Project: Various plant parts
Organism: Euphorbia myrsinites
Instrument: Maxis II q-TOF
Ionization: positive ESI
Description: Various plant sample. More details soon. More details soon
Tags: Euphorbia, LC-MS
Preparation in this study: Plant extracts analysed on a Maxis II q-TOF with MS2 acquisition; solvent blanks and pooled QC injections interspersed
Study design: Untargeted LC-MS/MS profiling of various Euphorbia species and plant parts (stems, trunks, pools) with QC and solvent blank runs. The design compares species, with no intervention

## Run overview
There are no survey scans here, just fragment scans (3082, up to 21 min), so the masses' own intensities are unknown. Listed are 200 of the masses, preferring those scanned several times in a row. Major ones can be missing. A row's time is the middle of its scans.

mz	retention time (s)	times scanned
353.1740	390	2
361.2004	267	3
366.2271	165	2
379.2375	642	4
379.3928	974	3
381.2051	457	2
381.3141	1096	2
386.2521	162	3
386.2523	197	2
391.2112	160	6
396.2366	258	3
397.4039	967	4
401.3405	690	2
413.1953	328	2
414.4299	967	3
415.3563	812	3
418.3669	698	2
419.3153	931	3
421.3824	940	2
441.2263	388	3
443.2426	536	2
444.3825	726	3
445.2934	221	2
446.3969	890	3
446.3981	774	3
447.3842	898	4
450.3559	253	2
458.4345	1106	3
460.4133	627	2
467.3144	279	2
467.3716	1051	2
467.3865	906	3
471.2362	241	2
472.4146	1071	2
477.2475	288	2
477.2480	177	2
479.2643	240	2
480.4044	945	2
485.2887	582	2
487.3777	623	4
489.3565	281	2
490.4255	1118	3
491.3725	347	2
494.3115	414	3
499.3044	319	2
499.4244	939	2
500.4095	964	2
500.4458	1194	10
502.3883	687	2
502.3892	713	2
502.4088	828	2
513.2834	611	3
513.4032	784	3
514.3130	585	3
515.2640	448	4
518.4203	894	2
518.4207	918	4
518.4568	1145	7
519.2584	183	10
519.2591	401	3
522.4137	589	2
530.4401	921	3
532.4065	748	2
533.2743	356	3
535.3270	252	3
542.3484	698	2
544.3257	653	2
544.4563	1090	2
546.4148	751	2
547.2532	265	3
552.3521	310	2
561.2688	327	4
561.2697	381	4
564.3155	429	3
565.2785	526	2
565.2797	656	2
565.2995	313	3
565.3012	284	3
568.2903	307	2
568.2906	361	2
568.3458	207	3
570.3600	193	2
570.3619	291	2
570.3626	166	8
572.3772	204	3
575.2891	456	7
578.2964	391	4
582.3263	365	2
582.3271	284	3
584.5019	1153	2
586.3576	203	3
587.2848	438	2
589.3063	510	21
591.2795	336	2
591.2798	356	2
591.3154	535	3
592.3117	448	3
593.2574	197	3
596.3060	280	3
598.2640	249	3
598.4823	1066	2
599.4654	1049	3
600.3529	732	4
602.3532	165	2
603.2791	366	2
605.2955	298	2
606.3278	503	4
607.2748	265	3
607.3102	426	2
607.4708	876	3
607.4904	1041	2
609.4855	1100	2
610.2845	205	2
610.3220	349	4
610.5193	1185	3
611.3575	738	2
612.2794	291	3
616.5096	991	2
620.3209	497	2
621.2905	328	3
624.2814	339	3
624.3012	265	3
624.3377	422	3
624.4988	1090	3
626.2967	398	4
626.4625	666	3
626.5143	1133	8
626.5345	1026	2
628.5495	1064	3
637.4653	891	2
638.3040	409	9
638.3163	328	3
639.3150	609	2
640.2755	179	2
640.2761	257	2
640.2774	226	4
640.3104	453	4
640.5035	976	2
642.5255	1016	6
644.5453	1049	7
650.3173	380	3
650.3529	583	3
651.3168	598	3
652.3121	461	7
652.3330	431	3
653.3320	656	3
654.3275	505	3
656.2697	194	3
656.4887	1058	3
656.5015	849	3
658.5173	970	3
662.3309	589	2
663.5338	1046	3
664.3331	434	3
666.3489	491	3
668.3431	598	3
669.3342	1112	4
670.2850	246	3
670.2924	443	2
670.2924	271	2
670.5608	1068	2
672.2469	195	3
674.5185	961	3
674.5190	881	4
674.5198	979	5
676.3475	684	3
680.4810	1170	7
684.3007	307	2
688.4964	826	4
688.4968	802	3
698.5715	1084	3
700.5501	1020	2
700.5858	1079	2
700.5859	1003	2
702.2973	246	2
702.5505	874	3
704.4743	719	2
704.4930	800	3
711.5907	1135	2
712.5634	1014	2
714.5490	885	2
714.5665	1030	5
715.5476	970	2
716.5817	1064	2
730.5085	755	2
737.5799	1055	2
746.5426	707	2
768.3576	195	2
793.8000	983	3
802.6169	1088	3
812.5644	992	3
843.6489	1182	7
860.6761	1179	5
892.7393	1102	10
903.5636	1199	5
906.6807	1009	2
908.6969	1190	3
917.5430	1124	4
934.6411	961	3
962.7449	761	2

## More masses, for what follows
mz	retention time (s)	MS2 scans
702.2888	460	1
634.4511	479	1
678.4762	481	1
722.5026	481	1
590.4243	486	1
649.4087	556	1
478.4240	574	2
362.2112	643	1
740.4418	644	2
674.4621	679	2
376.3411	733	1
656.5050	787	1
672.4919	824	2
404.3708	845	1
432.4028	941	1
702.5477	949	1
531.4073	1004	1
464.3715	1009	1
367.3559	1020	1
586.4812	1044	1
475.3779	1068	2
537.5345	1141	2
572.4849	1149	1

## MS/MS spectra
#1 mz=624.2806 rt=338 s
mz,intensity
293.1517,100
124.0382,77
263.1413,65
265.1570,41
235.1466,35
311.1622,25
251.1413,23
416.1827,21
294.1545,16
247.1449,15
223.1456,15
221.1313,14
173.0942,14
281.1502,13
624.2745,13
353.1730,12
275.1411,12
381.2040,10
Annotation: [M+H]+ of C34H41NO10; a weak lead is C=C(C)C1C=CC(OC(=O)c2cccnc2)C23COC(C)(C(=O)C4(OC(C)=O)CC(C)C(OC(=O)CC)C4C2OC(=O)CC)C13 or something close to it. Estimated probability 0.51.
Candidates for C34H41NO10 [M+H]+, with the chance of each:
8% C=C(C)C1C=CC(OC(=O)c2cccnc2)C23COC(C)(C(=O)C4(OC(C)=O)CC(C)C(OC(=O)CC)C4C2OC(=O)CC)C13
6% C=C(C)C1C=CC(OC(=O)c2ccccn2)C23COC(C)(C(=O)C4(OC(C)=O)CC(C)C(OC(=O)CC)C4C2OC(=O)CC)C13
86% something else
Annotated peaks:
124.0382 = C6H6NO2+
173.0942 = C12H13O+
221.1313 = C17H17+
235.1466 = C18H19+
251.1413 = C18H19O+
263.1413 = C19H19O+
265.1570 = C19H21O+
275.1411 = C20H19O+
293.1517 = C20H21O2+
311.1622 = C20H23O3+
353.1730 = C22H25O4+
381.2040 = C24H29O4+
416.1827 = C26H26NO4+
624.2745 = C34H42NO10+ precursor

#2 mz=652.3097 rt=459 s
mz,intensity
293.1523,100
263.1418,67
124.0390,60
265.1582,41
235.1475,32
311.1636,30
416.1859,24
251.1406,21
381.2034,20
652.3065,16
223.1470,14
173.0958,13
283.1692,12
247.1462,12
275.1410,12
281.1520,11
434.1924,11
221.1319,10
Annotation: [M+H]+ of C36H45NO10; a weak lead is C=C(C)C1C=CC(OC(=O)c2cccnc2)C23COC(C)(C(=O)C4(OC(C)=O)CC(C)C(OC(=O)CCC)C4C2OC(=O)CCC)C13 or something close to it. Estimated probability 0.51. Class: Carboxylic acids and derivatives.
Candidates for C36H45NO10 [M+H]+, with the chance of each:
14% C=C(C)C1C=CC(OC(=O)c2cccnc2)C23COC(C)(C(=O)C4(OC(C)=O)CC(C)C(OC(=O)CCC)C4C2OC(=O)CCC)C13
86% something else
Annotated peaks:
124.0390 = C6H6NO2+
173.0958 = C12H13O+
221.1319 = C17H17+
223.1470 = C17H19+
235.1475 = C18H19+
247.1462 = C19H19+
251.1406 = C18H19O+
263.1418 = C19H19O+
265.1582 = C19H21O+
275.1410 = C20H19O+
281.1520 = C19H21O2+
283.1692 = C19H23O2+
293.1523 = C20H21O2+
311.1636 = C20H23O3+
381.2034 = C24H29O4+
416.1859 = C26H26NO4+
434.1924 = C26H28NO5+
652.3065 = C36H46NO10+ precursor

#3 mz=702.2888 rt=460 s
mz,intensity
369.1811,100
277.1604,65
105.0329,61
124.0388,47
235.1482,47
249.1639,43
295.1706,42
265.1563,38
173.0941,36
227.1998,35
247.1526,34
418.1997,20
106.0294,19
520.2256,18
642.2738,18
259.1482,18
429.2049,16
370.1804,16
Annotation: Likely C=C(C)C1C=CC(OC(=O)c2ccccc2)C23COC(C)(C(OC(=O)c4cccnc4)C4(OC(C)=O)CC(C)C(OC(C)=O)C4C2OC(C)=O)C13 (C39H43NO11, [M+H]+). Estimated probability 0.84.
Candidates for C39H43NO11 [M+H]+, with the chance of each:
84% C=C(C)C1C=CC(OC(=O)c2ccccc2)C23COC(C)(C(OC(=O)c4cccnc4)C4(OC(C)=O)CC(C)C(OC(C)=O)C4C2OC(C)=O)C13
16% something else
Annotated peaks:
105.0329 = C7H5O+ benzoyl
124.0388 = C6H6NO2+ (*OC(=O)c1cccnc1)
227.1998 = C14H27O2+
235.1482 = C18H19+
247.1526 = C12H23O5+
249.1639 = C19H21+
259.1482 = C20H19+
265.1563 = C19H21O+
369.1811 = C26H25O2+
370.1804 = C25H24NO2+
418.1997 = C26H28NO4+
429.2049 = C28H29O4+
520.2256 = C37H30NO2+

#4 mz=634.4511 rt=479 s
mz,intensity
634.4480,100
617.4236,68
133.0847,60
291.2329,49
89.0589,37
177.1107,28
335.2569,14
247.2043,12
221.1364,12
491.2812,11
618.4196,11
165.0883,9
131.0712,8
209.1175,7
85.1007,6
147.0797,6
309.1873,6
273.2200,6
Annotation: [M+NH4]+ of C33H60O10: Nonoxynol-9, CCCCCCCCCc1ccc(OCCOCCOCCOCCOCCOCCOCCOCCOCCO)cc1, or an isomer much like it. Estimated probability 0.99.
Candidates for C33H60O10 [M+NH4]+, with the chance of each:
20% Nonoxynol-9, CCCCCCCCCc1ccc(OCCOCCOCCOCCOCCOCCOCCOCCOCCO)cc1
7% CCCCCCC(C)(C)c1ccc(OCCOCCOCCOCCOCCOCCOCCOCCOCCO)cc1
3% CCC(C)CC(C)(CC)c1ccc(OCCOCCOCCOCCOCCOCCOCCOCCOCCO)cc1
70% something else
Annotated peaks:
85.1007 = C6H13+
89.0589 = C4H9O2+
133.0847 = C6H13O3+
147.0797 = C10H11O+
177.1107 = C8H17O4+
209.1175 = C12H17O3+
221.1364 = C10H21O5+
247.2043 = C17H27O+
273.2200 = C19H29O+
335.2569 = C21H35O3+
491.2812 = C24H43O10+ (loss of C9H21N)
617.4236 = C33H61O10+ (loss of NH3)
618.4196 = C32H60NO10+ (loss of CH4)
634.4480 = C33H64NO10+ precursor

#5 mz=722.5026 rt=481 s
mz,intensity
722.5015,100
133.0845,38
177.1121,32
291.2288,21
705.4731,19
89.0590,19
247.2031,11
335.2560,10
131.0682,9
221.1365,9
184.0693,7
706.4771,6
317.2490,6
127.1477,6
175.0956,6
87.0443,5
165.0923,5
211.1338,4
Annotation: [M+NH4]+ of C37H68O12; a weak lead is CCCCCCCCCc1ccc(OCCOCCOCCOCCOCCOCCOCCOCCOCCOCCOCCO)cc1 or something close to it. Estimated probability 0.52. Class: Phenol ethers.
Candidates for C37H68O12 [M+NH4]+, with the chance of each:
39% CCCCCCCCCc1ccc(OCCOCCOCCOCCOCCOCCOCCOCCOCCOCCOCCO)cc1
5% CCCCCCC(C)(C)c1ccc(OCCOCCOCCOCCOCCOCCOCCOCCOCCOCCOCCO)cc1
5% CCC(C)CCC(CC)c1ccc(OCCOCCOCCOCCOCCOCCOCCOCCOCCOCCOCCO)cc1
4% CCCCCC(C)(CC)c1ccc(OCCOCCOCCOCCOCCOCCOCCOCCOCCOCCOCCO)cc1
47% something else
Annotated peaks:
87.0443 = C4H7O2+
89.0590 = C4H9O2+
127.1477 = C9H19+
133.0845 = C6H13O3+
175.0956 = C8H15O4+
177.1121 = C8H17O4+
211.1338 = C15H17N+•
221.1365 = C10H21O5+
247.2031 = C17H27O+
291.2288 = C19H31O2+
335.2560 = C21H35O3+
705.4731 = C37H69O12+ (loss of NH3)
722.5015 = C37H72NO12+ precursor

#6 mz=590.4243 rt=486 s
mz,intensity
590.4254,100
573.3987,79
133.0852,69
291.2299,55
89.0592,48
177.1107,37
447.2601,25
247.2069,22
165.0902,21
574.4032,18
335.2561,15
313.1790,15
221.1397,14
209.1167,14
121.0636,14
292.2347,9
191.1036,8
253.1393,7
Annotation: [M+NH4]+ of C31H56O9; a weak lead is CCCCCCCCCc1ccc(OCCOCCOCCOCCOCCOCCOCCOCCO)cc1 or something close to it. Estimated probability 0.52. Class: Phenol ethers.
Candidates for C31H56O9 [M+NH4]+, with the chance of each:
20% CCCCCCCCCc1ccc(OCCOCCOCCOCCOCCOCCOCCOCCO)cc1
20% CCCCCCC(C)(C)c1ccc(OCCOCCOCCOCCOCCOCCOCCOCCO)cc1
60% something else
Annotated peaks:
121.0636 = C8H9O+
165.0902 = C10H13O2+
209.1167 = C12H17O3+
291.2299 = C19H31O2+
313.1790 = C20H25O3+
573.3987 = C31H57O9+ (loss of NH3)
590.4254 = C31H60NO9+ precursor

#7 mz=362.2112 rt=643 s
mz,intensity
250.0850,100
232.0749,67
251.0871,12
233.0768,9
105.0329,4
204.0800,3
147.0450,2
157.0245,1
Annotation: Putatively Octocrylene (C24H27NO2, [M+H]+): CCCCC(CC)COC(=O)C(C#N)=C(c1ccccc1)c1ccccc1 Isomers are not excluded. Belongs to Benzene and substituted derivatives.
Annotated peaks:
204.0800 = C15H10N+ (*C(C#N)=C(c1ccccc1)c1ccccc1)
232.0749 = C16H10NO+ (*C(=O)C(C#N)=C(c1ccccc1)c1ccccc1)
250.0850 = C16H12NO2+ (*OC(=O)C(C#N)=C(c1ccccc1)c1ccccc1)

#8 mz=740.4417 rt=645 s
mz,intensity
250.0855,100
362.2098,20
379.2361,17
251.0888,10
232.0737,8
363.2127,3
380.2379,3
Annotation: Comes out with scan 7, and the two masses fit one molecule, C24H27NO2, as [M+H]+ there and [2M+NH4]+ here. Likely Octocrylene, CCCCC(CC)COC(=O)C(C#N)=C(c1ccccc1)c1ccccc1 (C24H27NO2, [2M+NH4]+). Estimated probability 0.84. Class: Benzene and substituted derivatives. This ion alone may not settle the call.
Annotated peaks:
232.0737 = C16H10NO+ (*C(=O)C(C#N)=C(c1ccccc1)c1ccccc1)
250.0855 = C16H12NO2+ (*OC(=O)C(C#N)=C(c1ccccc1)c1ccccc1)
362.2098 = C24H28NO2+
379.2361 = C24H31N2O2+

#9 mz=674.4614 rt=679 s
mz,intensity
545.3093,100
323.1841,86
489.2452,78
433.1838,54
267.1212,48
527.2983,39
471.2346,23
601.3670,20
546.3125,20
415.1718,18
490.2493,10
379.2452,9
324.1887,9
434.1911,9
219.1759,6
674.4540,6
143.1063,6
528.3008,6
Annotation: [M+NH4]+ of C39H60O8; a weak lead is CC(C)(C)c1cc(CCC(=O)OCC(CO)(CO)COC(=O)CCc2cc(C(C)(C)C)c(O)c(C(C)(C)C)c2)cc(C(C)(C)C)c1O or something close to it. Estimated probability 0.52. Class: Benzene and substituted derivatives.
Candidates for C39H60O8 [M+NH4]+, with the chance of each:
43% CC(C)(C)c1cc(CCC(=O)OCC(CO)(CO)COC(=O)CCc2cc(C(C)(C)C)c(O)c(C(C)(C)C)c2)cc(C(C)(C)C)c1O
57% something else
Annotated peaks:
143.1063 = C8H15O2+
267.1212 = C14H19O5+
323.1841 = C18H27O5+
379.2452 = C22H35O5+
433.1838 = C23H29O8+
489.2452 = C27H37O8+ (loss of C12H27N)
545.3093 = C31H45O8+ (loss of C8H19N)
601.3670 = C35H53O8+ (loss of C4H11N)
674.4540 = C39H64NO8+ precursor

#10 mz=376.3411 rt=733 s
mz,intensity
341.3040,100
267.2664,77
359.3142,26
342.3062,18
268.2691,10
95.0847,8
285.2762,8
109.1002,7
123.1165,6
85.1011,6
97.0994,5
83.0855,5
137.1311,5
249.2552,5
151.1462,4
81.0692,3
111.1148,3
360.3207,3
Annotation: Likely the lipid MG 18:0 (C21H42O4, [M+NH4]+). Estimated probability 0.75.
Annotated peaks:
83.0855 = C6H11+
85.1011 = C6H13+
95.0847 = C7H11+
109.1002 = C8H13+
123.1165 = C9H15+
137.1311 = C10H17+
249.2552 = C18H33+
267.2664 = C18H35O+
285.2762 = C18H37O2+ (loss of C3H9NO2)
341.3040 = C21H41O3+ (loss of H2O + NH3)
359.3142 = C21H43O4+ (loss of NH3)

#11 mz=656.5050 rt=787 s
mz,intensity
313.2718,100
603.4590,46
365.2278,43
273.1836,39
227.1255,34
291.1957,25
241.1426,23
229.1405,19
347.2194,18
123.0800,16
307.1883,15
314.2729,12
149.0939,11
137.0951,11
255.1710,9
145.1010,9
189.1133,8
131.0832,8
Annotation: [M+NH4]+ of C37H66O8; a weak lead is CCCCCC(O)C=CC1C(O)CC(O)C1CC=CCC(=O)OC(CO)COC(=O)CCCCCCCCCCCCC(C)C or something close to it. Estimated probability 0.50.
Annotated peaks:
123.0800 = C8H11O+
137.0951 = C9H13O+
145.1010 = C11H13+
227.1255 = C12H19O4+
241.1426 = C13H21O4+
273.1836 = C18H25O2+
291.1957 = C18H27O3+
307.1883 = C18H27O4+
313.2718 = C19H37O3+
347.2194 = C21H31O4+
603.4590 = C37H63O6+ (loss of 2 H2O + NH3)

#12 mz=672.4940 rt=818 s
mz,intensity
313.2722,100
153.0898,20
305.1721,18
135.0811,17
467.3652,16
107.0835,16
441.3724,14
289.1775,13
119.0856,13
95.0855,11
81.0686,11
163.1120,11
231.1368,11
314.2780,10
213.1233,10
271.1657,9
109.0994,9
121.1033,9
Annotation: Tentatively the lipid PA O-34:4 (C37H67O7P, [M+NH4]+). Estimated probability 0.57.
Annotated peaks:
81.0686 = C6H9+
95.0855 = C7H11+
119.0856 = C9H11+
153.0898 = C9H13O2+
213.1233 = C8H22O4P+
231.1368 = C15H19O2+
271.1657 = C11H28O5P+
289.1775 = C18H25O3+
305.1721 = C18H25O4+
313.2722 = C19H37O3+
467.3652 = C28H52O3P+

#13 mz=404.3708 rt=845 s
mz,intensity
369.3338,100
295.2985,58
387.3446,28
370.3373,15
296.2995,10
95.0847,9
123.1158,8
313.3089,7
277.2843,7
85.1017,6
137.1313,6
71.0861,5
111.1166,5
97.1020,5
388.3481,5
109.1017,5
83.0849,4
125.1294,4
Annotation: Tentatively the lipid MG 20:0 (C23H46O4, [M+NH4]+). Estimated probability 0.50.
Annotated peaks:
71.0861 = C5H11+
83.0849 = C6H11+
85.1017 = C6H13+
95.0847 = C7H11+
111.1166 = C8H15+
123.1158 = C9H15+
137.1313 = C10H17+
295.2985 = C20H39O+
313.3089 = C20H41O2+ (loss of C3H9NO2)
369.3338 = C23H45O3+ (loss of H2O + NH3)
387.3446 = C23H47O4+ (loss of NH3)

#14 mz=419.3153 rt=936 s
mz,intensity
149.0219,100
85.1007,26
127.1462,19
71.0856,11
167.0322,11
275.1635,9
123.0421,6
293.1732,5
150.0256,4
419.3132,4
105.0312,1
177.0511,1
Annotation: [M+H]+ of C26H42O4; a weak lead is Diisononyl phthalate, CC(C)CCCCCCOC(=O)c1ccccc1C(=O)OCCCCCCC(C)C or something close to it. Estimated probability 0.56. Class: Benzene and substituted derivatives.
Annotated peaks:
71.0856 = C5H11+
85.1007 = C6H13+
149.0219 = C8H5O3+
167.0322 = C8H7O4+
275.1635 = C17H23O3+ (loss of C9H20O)
293.1732 = C17H25O4+ (loss of C9H18)
419.3132 = C26H43O4+ precursor

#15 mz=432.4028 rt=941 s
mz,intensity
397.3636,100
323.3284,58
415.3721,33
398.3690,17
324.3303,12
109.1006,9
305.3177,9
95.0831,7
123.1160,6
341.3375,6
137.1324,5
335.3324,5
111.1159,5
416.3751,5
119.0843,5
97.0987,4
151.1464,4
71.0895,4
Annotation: Tentatively the lipid MG 22:0 (C25H50O4, [M+NH4]+). Estimated probability 0.63.
Annotated peaks:
109.1006 = C8H13+
111.1159 = C8H15+
119.0843 = C9H11+
123.1160 = C9H15+
137.1324 = C10H17+
305.3177 = C22H41+
323.3284 = C22H43O+
397.3636 = C25H49O3+ (loss of H2O + NH3)

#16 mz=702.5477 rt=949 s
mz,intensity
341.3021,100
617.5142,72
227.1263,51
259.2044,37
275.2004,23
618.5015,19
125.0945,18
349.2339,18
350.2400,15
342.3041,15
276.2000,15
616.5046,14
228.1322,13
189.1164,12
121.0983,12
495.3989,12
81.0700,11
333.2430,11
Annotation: Tentatively the lipid HexCer 33:1;O3 (C39H75NO9, [M+H]+). The call may need more than this one scan. Estimated probability 0.57.
Annotated peaks:
81.0700 = C6H9+
227.1263 = C12H19O4+
259.2044 = C18H27O+
275.2004 = C18H27O2+
333.2430 = C24H31N+•
341.3021 = C21H41O3+
349.2339 = C21H33O4+

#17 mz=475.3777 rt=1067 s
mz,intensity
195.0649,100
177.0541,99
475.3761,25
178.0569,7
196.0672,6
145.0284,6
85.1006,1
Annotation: [M+H]+ of C30H50O4; a weak lead is icosyl (E)-3-(4-hydroxy-3-methoxyphenyl)prop-2-enoate, CCCCCCCCCCCCCCCCCCCCOC(=O)C=Cc1ccc(O)c(OC)c1 or something close to it. Estimated probability 0.66. Class: Cinnamic acids and derivatives.
Annotated peaks:
145.0284 = C9H5O2+
177.0541 = C10H9O3+
195.0649 = C10H11O4+
475.3761 = C30H51O4+ precursor

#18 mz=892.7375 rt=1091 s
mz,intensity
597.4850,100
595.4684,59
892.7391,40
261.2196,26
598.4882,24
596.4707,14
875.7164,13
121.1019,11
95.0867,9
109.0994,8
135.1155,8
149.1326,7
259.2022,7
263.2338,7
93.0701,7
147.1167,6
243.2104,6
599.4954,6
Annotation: [M+NH4]+ of TG 54:8, C57H94O6 (rule-based lipid annotation). Sum composition; the individual chains are not resolved.
Annotated peaks:
93.0701 = C7H9+
135.1155 = C10H15+
147.1167 = C11H15+
243.2104 = C18H27+
261.2196 = C18H29O+
595.4684 = C39H63O4+
597.4850 = C39H65O4+
892.7391 = C57H98NO6+ precursor

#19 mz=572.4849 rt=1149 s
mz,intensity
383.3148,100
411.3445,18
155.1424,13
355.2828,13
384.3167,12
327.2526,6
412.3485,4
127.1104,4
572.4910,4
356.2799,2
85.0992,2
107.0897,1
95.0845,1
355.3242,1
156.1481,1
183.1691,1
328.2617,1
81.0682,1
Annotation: [M+NH4]+ of TG 30:0, C33H62O6 (rule-based lipid annotation). Sum composition; the individual chains are not resolved.
Annotated peaks:
127.1104 = C8H15O+
155.1424 = C10H19O+
327.2526 = C19H35O4+
355.2828 = C21H39O4+
383.3148 = C23H43O4+ (loss of C10H23NO2)
411.3445 = C25H47O4+ (loss of C8H19NO2)
572.4910 = C33H66NO6+ precursor

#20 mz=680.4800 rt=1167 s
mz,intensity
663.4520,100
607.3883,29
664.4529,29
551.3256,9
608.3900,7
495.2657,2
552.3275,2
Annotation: Likely Tris(2,4-di-tert-butylphenyl)phosphate, CC(C)(C)c1ccc(OP(=O)(Oc2ccc(C(C)(C)C)cc2C(C)(C)C)Oc2ccc(C(C)(C)C)cc2C(C)(C)C)c(C(C)(C)C)c1 (C42H63O4P, [M+NH4]+). Estimated probability 0.73. Class: Organic phosphoric acids and derivatives. A better scan would help confirm this.
Candidates for C42H63O4P [M+NH4]+, with the chance of each:
73% Tris(2,4-di-tert-butylphenyl)phosphate, CC(C)(C)c1ccc(OP(=O)(Oc2ccc(C(C)(C)C)cc2C(C)(C)C)Oc2ccc(C(C)(C)C)cc2C(C)(C)C)c(C(C)(C)C)c1
27% something else
Annotated peaks:
551.3256 = C34H48O4P+ (loss of C8H19N)
607.3883 = C38H56O4P+ (loss of C4H11N)
663.4520 = C42H64O4P+ (loss of NH3)

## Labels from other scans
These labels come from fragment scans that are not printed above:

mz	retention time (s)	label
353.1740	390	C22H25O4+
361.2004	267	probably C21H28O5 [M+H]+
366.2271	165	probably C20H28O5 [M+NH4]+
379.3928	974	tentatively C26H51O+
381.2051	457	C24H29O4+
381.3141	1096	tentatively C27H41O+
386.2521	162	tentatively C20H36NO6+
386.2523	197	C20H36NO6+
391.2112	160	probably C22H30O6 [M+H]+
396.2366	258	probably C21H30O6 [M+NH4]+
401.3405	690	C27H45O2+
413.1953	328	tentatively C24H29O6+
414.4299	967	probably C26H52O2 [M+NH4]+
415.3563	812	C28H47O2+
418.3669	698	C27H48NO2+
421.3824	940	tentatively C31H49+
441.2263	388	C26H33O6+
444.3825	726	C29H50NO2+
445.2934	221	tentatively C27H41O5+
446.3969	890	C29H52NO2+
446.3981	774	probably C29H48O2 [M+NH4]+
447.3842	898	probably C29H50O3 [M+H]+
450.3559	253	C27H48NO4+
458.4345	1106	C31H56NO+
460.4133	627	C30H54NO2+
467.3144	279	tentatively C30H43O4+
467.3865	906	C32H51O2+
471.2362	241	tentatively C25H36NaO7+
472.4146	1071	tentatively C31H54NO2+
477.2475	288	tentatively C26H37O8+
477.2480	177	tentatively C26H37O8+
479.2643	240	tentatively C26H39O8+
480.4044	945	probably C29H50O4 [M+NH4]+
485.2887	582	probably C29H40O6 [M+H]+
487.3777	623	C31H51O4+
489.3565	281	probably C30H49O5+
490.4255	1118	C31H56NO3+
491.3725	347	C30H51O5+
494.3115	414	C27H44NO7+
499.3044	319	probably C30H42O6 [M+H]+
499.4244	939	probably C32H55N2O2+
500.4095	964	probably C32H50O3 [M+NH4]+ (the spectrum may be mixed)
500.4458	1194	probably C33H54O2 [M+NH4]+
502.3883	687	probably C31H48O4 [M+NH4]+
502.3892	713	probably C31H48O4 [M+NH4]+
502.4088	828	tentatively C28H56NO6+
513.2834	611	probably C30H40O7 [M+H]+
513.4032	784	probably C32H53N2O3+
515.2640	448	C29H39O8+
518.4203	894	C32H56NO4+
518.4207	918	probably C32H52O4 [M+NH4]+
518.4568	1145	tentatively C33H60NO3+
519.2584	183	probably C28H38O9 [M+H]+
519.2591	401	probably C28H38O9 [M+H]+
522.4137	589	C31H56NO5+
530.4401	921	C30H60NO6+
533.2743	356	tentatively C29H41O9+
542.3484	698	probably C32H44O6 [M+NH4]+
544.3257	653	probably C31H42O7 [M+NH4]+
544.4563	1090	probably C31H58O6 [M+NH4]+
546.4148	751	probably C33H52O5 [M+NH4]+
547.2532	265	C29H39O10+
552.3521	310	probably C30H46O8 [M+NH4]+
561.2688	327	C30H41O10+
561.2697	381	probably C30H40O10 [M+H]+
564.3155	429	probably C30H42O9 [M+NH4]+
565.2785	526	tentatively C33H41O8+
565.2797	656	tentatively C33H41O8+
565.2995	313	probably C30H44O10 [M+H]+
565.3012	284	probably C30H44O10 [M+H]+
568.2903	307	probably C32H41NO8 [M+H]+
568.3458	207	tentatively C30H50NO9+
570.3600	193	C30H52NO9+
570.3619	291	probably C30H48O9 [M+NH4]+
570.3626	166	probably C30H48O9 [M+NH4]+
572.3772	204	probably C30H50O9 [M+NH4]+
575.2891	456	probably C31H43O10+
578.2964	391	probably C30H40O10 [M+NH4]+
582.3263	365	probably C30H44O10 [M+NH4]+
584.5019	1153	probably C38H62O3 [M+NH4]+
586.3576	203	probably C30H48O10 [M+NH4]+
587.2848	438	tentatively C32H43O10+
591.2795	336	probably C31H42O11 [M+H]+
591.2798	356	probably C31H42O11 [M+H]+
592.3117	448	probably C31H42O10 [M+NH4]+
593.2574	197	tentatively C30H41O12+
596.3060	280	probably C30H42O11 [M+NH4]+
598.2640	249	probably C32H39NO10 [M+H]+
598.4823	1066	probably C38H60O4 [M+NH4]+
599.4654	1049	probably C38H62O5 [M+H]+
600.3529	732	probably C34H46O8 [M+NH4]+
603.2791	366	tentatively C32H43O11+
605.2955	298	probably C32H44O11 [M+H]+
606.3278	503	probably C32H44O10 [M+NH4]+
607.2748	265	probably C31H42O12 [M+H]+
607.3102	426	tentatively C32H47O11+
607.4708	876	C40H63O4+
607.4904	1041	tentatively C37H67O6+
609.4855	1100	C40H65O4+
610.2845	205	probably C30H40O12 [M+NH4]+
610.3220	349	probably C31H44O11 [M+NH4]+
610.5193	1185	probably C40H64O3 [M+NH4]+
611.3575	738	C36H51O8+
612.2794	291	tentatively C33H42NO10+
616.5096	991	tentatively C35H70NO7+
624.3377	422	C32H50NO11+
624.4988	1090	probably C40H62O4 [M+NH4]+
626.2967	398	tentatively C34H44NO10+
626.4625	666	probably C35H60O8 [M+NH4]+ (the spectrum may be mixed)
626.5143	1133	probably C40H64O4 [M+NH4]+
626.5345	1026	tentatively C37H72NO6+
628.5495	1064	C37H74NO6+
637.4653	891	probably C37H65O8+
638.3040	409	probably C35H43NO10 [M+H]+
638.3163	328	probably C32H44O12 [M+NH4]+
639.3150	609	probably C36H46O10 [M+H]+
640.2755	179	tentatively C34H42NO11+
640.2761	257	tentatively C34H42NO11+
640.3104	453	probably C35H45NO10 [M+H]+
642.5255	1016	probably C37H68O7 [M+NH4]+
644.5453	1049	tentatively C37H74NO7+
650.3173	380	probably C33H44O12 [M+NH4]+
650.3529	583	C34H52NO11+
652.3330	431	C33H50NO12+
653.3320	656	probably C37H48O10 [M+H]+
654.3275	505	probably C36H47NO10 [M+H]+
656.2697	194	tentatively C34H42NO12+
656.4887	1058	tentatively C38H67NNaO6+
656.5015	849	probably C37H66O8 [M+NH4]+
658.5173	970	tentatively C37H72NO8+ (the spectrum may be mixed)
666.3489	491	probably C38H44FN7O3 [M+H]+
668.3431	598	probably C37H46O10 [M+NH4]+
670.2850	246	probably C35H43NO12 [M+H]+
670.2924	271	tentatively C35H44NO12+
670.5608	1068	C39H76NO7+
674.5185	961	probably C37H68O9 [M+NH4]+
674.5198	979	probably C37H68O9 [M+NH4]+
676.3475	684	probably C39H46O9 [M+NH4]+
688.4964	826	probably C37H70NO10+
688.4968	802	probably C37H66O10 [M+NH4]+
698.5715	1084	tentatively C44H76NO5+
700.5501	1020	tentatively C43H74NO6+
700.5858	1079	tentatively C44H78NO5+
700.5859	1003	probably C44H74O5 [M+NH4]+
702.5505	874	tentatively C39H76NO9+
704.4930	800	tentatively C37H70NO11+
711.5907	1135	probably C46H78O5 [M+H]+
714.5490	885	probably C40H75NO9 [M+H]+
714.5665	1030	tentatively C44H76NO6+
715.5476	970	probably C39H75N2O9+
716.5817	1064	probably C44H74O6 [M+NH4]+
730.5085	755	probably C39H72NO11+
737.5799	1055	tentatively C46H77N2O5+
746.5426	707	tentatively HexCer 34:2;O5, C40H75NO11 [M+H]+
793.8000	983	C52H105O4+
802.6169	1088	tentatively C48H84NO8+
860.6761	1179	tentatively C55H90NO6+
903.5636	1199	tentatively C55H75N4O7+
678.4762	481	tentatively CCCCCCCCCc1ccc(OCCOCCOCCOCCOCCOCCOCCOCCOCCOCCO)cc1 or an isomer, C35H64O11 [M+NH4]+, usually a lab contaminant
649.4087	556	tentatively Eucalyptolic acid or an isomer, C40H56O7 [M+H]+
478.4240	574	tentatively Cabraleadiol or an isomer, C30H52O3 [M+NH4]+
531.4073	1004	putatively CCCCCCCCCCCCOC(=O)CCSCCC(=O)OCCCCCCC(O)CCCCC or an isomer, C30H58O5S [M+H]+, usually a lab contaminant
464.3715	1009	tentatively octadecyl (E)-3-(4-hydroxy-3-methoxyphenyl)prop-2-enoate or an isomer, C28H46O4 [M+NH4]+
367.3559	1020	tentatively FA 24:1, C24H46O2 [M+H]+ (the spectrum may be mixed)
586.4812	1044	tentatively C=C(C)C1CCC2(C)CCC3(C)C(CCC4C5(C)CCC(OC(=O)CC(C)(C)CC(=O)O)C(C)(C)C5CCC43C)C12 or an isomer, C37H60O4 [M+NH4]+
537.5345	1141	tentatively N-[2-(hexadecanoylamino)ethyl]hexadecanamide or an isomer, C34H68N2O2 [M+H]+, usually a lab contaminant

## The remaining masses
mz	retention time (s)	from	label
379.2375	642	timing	probably [M+NH4]+ of the molecule that gives 362.2112 (putatively Octocrylene), usually a lab contaminant
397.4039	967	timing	probably [M+H]+ of the molecule that gives 414.4299 (C26H52O2)
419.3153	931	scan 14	tentatively Diisononyl phthalate or an isomer, C26H42O4 [M+H]+, usually a lab contaminant
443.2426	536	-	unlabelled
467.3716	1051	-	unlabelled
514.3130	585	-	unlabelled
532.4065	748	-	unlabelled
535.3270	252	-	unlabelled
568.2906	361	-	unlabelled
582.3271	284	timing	probably [M+NH4]+ of the molecule that gives 565.3012 (C30H44O10)
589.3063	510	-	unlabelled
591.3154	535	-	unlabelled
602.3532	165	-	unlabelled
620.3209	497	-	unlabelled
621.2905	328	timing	probably [M+H]+ of the molecule that gives 638.3163 (C32H44O12)
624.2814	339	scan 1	tentatively C=C(C)C1C=CC(OC(=O)c2cccnc2)C23COC(C)(C(=O)C4(OC(C)=O)CC(C)C(OC(=O)CC)C4C2OC(=O)CC)C13 or an isomer, C34H41NO10 [M+H]+
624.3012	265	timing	probably [M+NH4]+ of the molecule that gives 607.2748 (C31H42O12)
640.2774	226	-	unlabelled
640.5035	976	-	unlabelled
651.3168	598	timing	probably [M+H]+ of the molecule that gives 668.3431 (C37H46O10)
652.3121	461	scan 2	tentatively C=C(C)C1C=CC(OC(=O)c2cccnc2)C23COC(C)(C(=O)C4(OC(C)=O)CC(C)C(OC(=O)CCC)C4C2OC(=O)CCC)C13 or an isomer, C36H45NO10 [M+H]+
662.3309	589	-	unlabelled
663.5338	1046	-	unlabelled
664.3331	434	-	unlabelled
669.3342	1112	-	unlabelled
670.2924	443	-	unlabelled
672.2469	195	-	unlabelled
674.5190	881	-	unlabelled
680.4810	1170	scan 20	likely Tris(2,4-di-tert-butylphenyl)phosphate, C42H63O4P [M+NH4]+, usually a lab contaminant
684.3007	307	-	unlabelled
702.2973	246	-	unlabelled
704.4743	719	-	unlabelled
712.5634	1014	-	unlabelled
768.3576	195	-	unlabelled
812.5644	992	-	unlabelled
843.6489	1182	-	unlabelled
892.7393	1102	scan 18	TG 54:8, C57H94O6 [M+NH4]+
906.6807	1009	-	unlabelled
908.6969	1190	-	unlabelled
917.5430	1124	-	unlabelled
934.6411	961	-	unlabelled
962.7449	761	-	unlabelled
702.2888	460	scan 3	likely C=C(C)C1C=CC(OC(=O)c2ccccc2)C23COC(C)(C(OC(=O)c4cccnc4)C4(OC(C)=O)CC(C)C(OC(C)=O)C4C2OC(C)=O)C13, C39H43NO11 [M+H]+
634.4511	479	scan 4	Nonoxynol-9 or an isomer, C33H60O10 [M+NH4]+, usually a lab contaminant
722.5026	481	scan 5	tentatively CCCCCCCCCc1ccc(OCCOCCOCCOCCOCCOCCOCCOCCOCCOCCOCCO)cc1 or an isomer, C37H68O12 [M+NH4]+, usually a lab contaminant
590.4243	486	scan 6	tentatively CCCCCCCCCc1ccc(OCCOCCOCCOCCOCCOCCOCCOCCO)cc1 or an isomer, C31H56O9 [M+NH4]+, usually a lab contaminant
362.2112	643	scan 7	putatively Octocrylene, C24H27NO2 [M+H]+, usually a lab contaminant
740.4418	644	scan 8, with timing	probably [2M+NH4]+ of the molecule that gives 362.2112 (putatively Octocrylene), usually a lab contaminant
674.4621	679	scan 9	tentatively CC(C)(C)c1cc(CCC(=O)OCC(CO)(CO)COC(=O)CCc2cc(C(C)(C)C)c(O)c(C(C)(C)C)c2)cc(C(C)(C)C)c1O or an isomer, C39H60O8 [M+NH4]+, usually a lab contaminant
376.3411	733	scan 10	likely MG 18:0, C21H42O4 [M+NH4]+
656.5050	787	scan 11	tentatively CCCCCC(O)C=CC1C(O)CC(O)C1CC=CCC(=O)OC(CO)COC(=O)CCCCCCCCCCCCC(C)C or an isomer, C37H66O8 [M+NH4]+
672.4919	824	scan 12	tentatively PA O-34:4, C37H67O7P [M+NH4]+
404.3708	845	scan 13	tentatively MG 20:0, C23H46O4 [M+NH4]+
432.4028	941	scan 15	tentatively MG 22:0, C25H50O4 [M+NH4]+
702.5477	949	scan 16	tentatively HexCer 33:1;O3, C39H75NO9 [M+H]+
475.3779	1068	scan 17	tentatively icosyl (E)-3-(4-hydroxy-3-methoxyphenyl)prop-2-enoate or an isomer, C30H50O4 [M+H]+
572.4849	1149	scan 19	TG 30:0, C33H62O6 [M+NH4]+

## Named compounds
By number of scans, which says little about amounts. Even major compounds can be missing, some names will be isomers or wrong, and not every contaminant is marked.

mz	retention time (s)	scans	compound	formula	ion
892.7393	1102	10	TG 54:8	C57H94O6	[M+NH4]+
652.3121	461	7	tentatively C=C(C)C1C=CC(OC(=O)c2cccnc2)C23COC(C)(C(=O)C4(OC(C)=O)CC(C)C(OC(=O)CCC)C4C2OC(=O)CCC)C13 or an isomer	C36H45NO10	[M+H]+
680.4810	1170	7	likely Tris(2,4-di-tert-butylphenyl)phosphate, usually a lab contaminant	C42H63O4P	[M+NH4]+
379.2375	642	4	putatively Octocrylene, usually a lab contaminant	C24H27NO2	probably [M+NH4]+
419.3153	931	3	tentatively Diisononyl phthalate or an isomer, usually a lab contaminant	C26H42O4	[M+H]+
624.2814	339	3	tentatively C=C(C)C1C=CC(OC(=O)c2cccnc2)C23COC(C)(C(=O)C4(OC(C)=O)CC(C)C(OC(=O)CC)C4C2OC(=O)CC)C13 or an isomer	C34H41NO10	[M+H]+
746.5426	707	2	tentatively HexCer 34:2;O5	C40H75NO11	[M+H]+
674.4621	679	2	tentatively CC(C)(C)c1cc(CCC(=O)OCC(CO)(CO)COC(=O)CCc2cc(C(C)(C)C)c(O)c(C(C)(C)C)c2)cc(C(C)(C)C)c1O or an isomer, usually a lab contaminant	C39H60O8	[M+NH4]+
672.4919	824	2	tentatively PA O-34:4	C37H67O7P	[M+NH4]+
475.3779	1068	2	tentatively icosyl (E)-3-(4-hydroxy-3-methoxyphenyl)prop-2-enoate or an isomer	C30H50O4	[M+H]+
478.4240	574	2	tentatively Cabraleadiol or an isomer	C30H52O3	[M+NH4]+
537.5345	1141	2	tentatively N-[2-(hexadecanoylamino)ethyl]hexadecanamide or an isomer, usually a lab contaminant	C34H68N2O2	[M+H]+
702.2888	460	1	likely C=C(C)C1C=CC(OC(=O)c2ccccc2)C23COC(C)(C(OC(=O)c4cccnc4)C4(OC(C)=O)CC(C)C(OC(C)=O)C4C2OC(C)=O)C13	C39H43NO11	[M+H]+
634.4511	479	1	Nonoxynol-9 or an isomer, usually a lab contaminant	C33H60O10	[M+NH4]+
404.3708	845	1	tentatively MG 20:0	C23H46O4	[M+NH4]+
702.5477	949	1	tentatively HexCer 33:1;O3	C39H75NO9	[M+H]+
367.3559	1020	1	tentatively FA 24:1 (the spectrum may be mixed)	C24H46O2	[M+H]+
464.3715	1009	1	tentatively octadecyl (E)-3-(4-hydroxy-3-methoxyphenyl)prop-2-enoate or an isomer	C28H46O4	[M+NH4]+
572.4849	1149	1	TG 30:0	C33H62O6	[M+NH4]+
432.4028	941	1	tentatively MG 22:0	C25H50O4	[M+NH4]+
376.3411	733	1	likely MG 18:0	C21H42O4	[M+NH4]+
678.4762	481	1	tentatively CCCCCCCCCc1ccc(OCCOCCOCCOCCOCCOCCOCCOCCOCCOCCO)cc1 or an isomer, usually a lab contaminant	C35H64O11	[M+NH4]+
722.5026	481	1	tentatively CCCCCCCCCc1ccc(OCCOCCOCCOCCOCCOCCOCCOCCOCCOCCOCCO)cc1 or an isomer, usually a lab contaminant	C37H68O12	[M+NH4]+
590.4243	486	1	tentatively CCCCCCCCCc1ccc(OCCOCCOCCOCCOCCOCCOCCOCCO)cc1 or an isomer, usually a lab contaminant	C31H56O9	[M+NH4]+
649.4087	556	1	tentatively Eucalyptolic acid or an isomer	C40H56O7	[M+H]+
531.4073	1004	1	putatively CCCCCCCCCCCCOC(=O)CCSCCC(=O)OCCCCCCC(O)CCCCC or an isomer, usually a lab contaminant	C30H58O5S	[M+H]+
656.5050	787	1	tentatively CCCCCC(O)C=CC1C(O)CC(O)C1CC=CCC(=O)OC(CO)COC(=O)CCCCCCCCCCCCC(C)C or an isomer	C37H66O8	[M+NH4]+
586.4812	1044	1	tentatively C=C(C)C1CCC2(C)CCC3(C)C(CCC4C5(C)CCC(OC(=O)CC(C)(C)CC(=O)O)C(C)(C)C5CCC43C)C12 or an isomer	C37H60O4	[M+NH4]+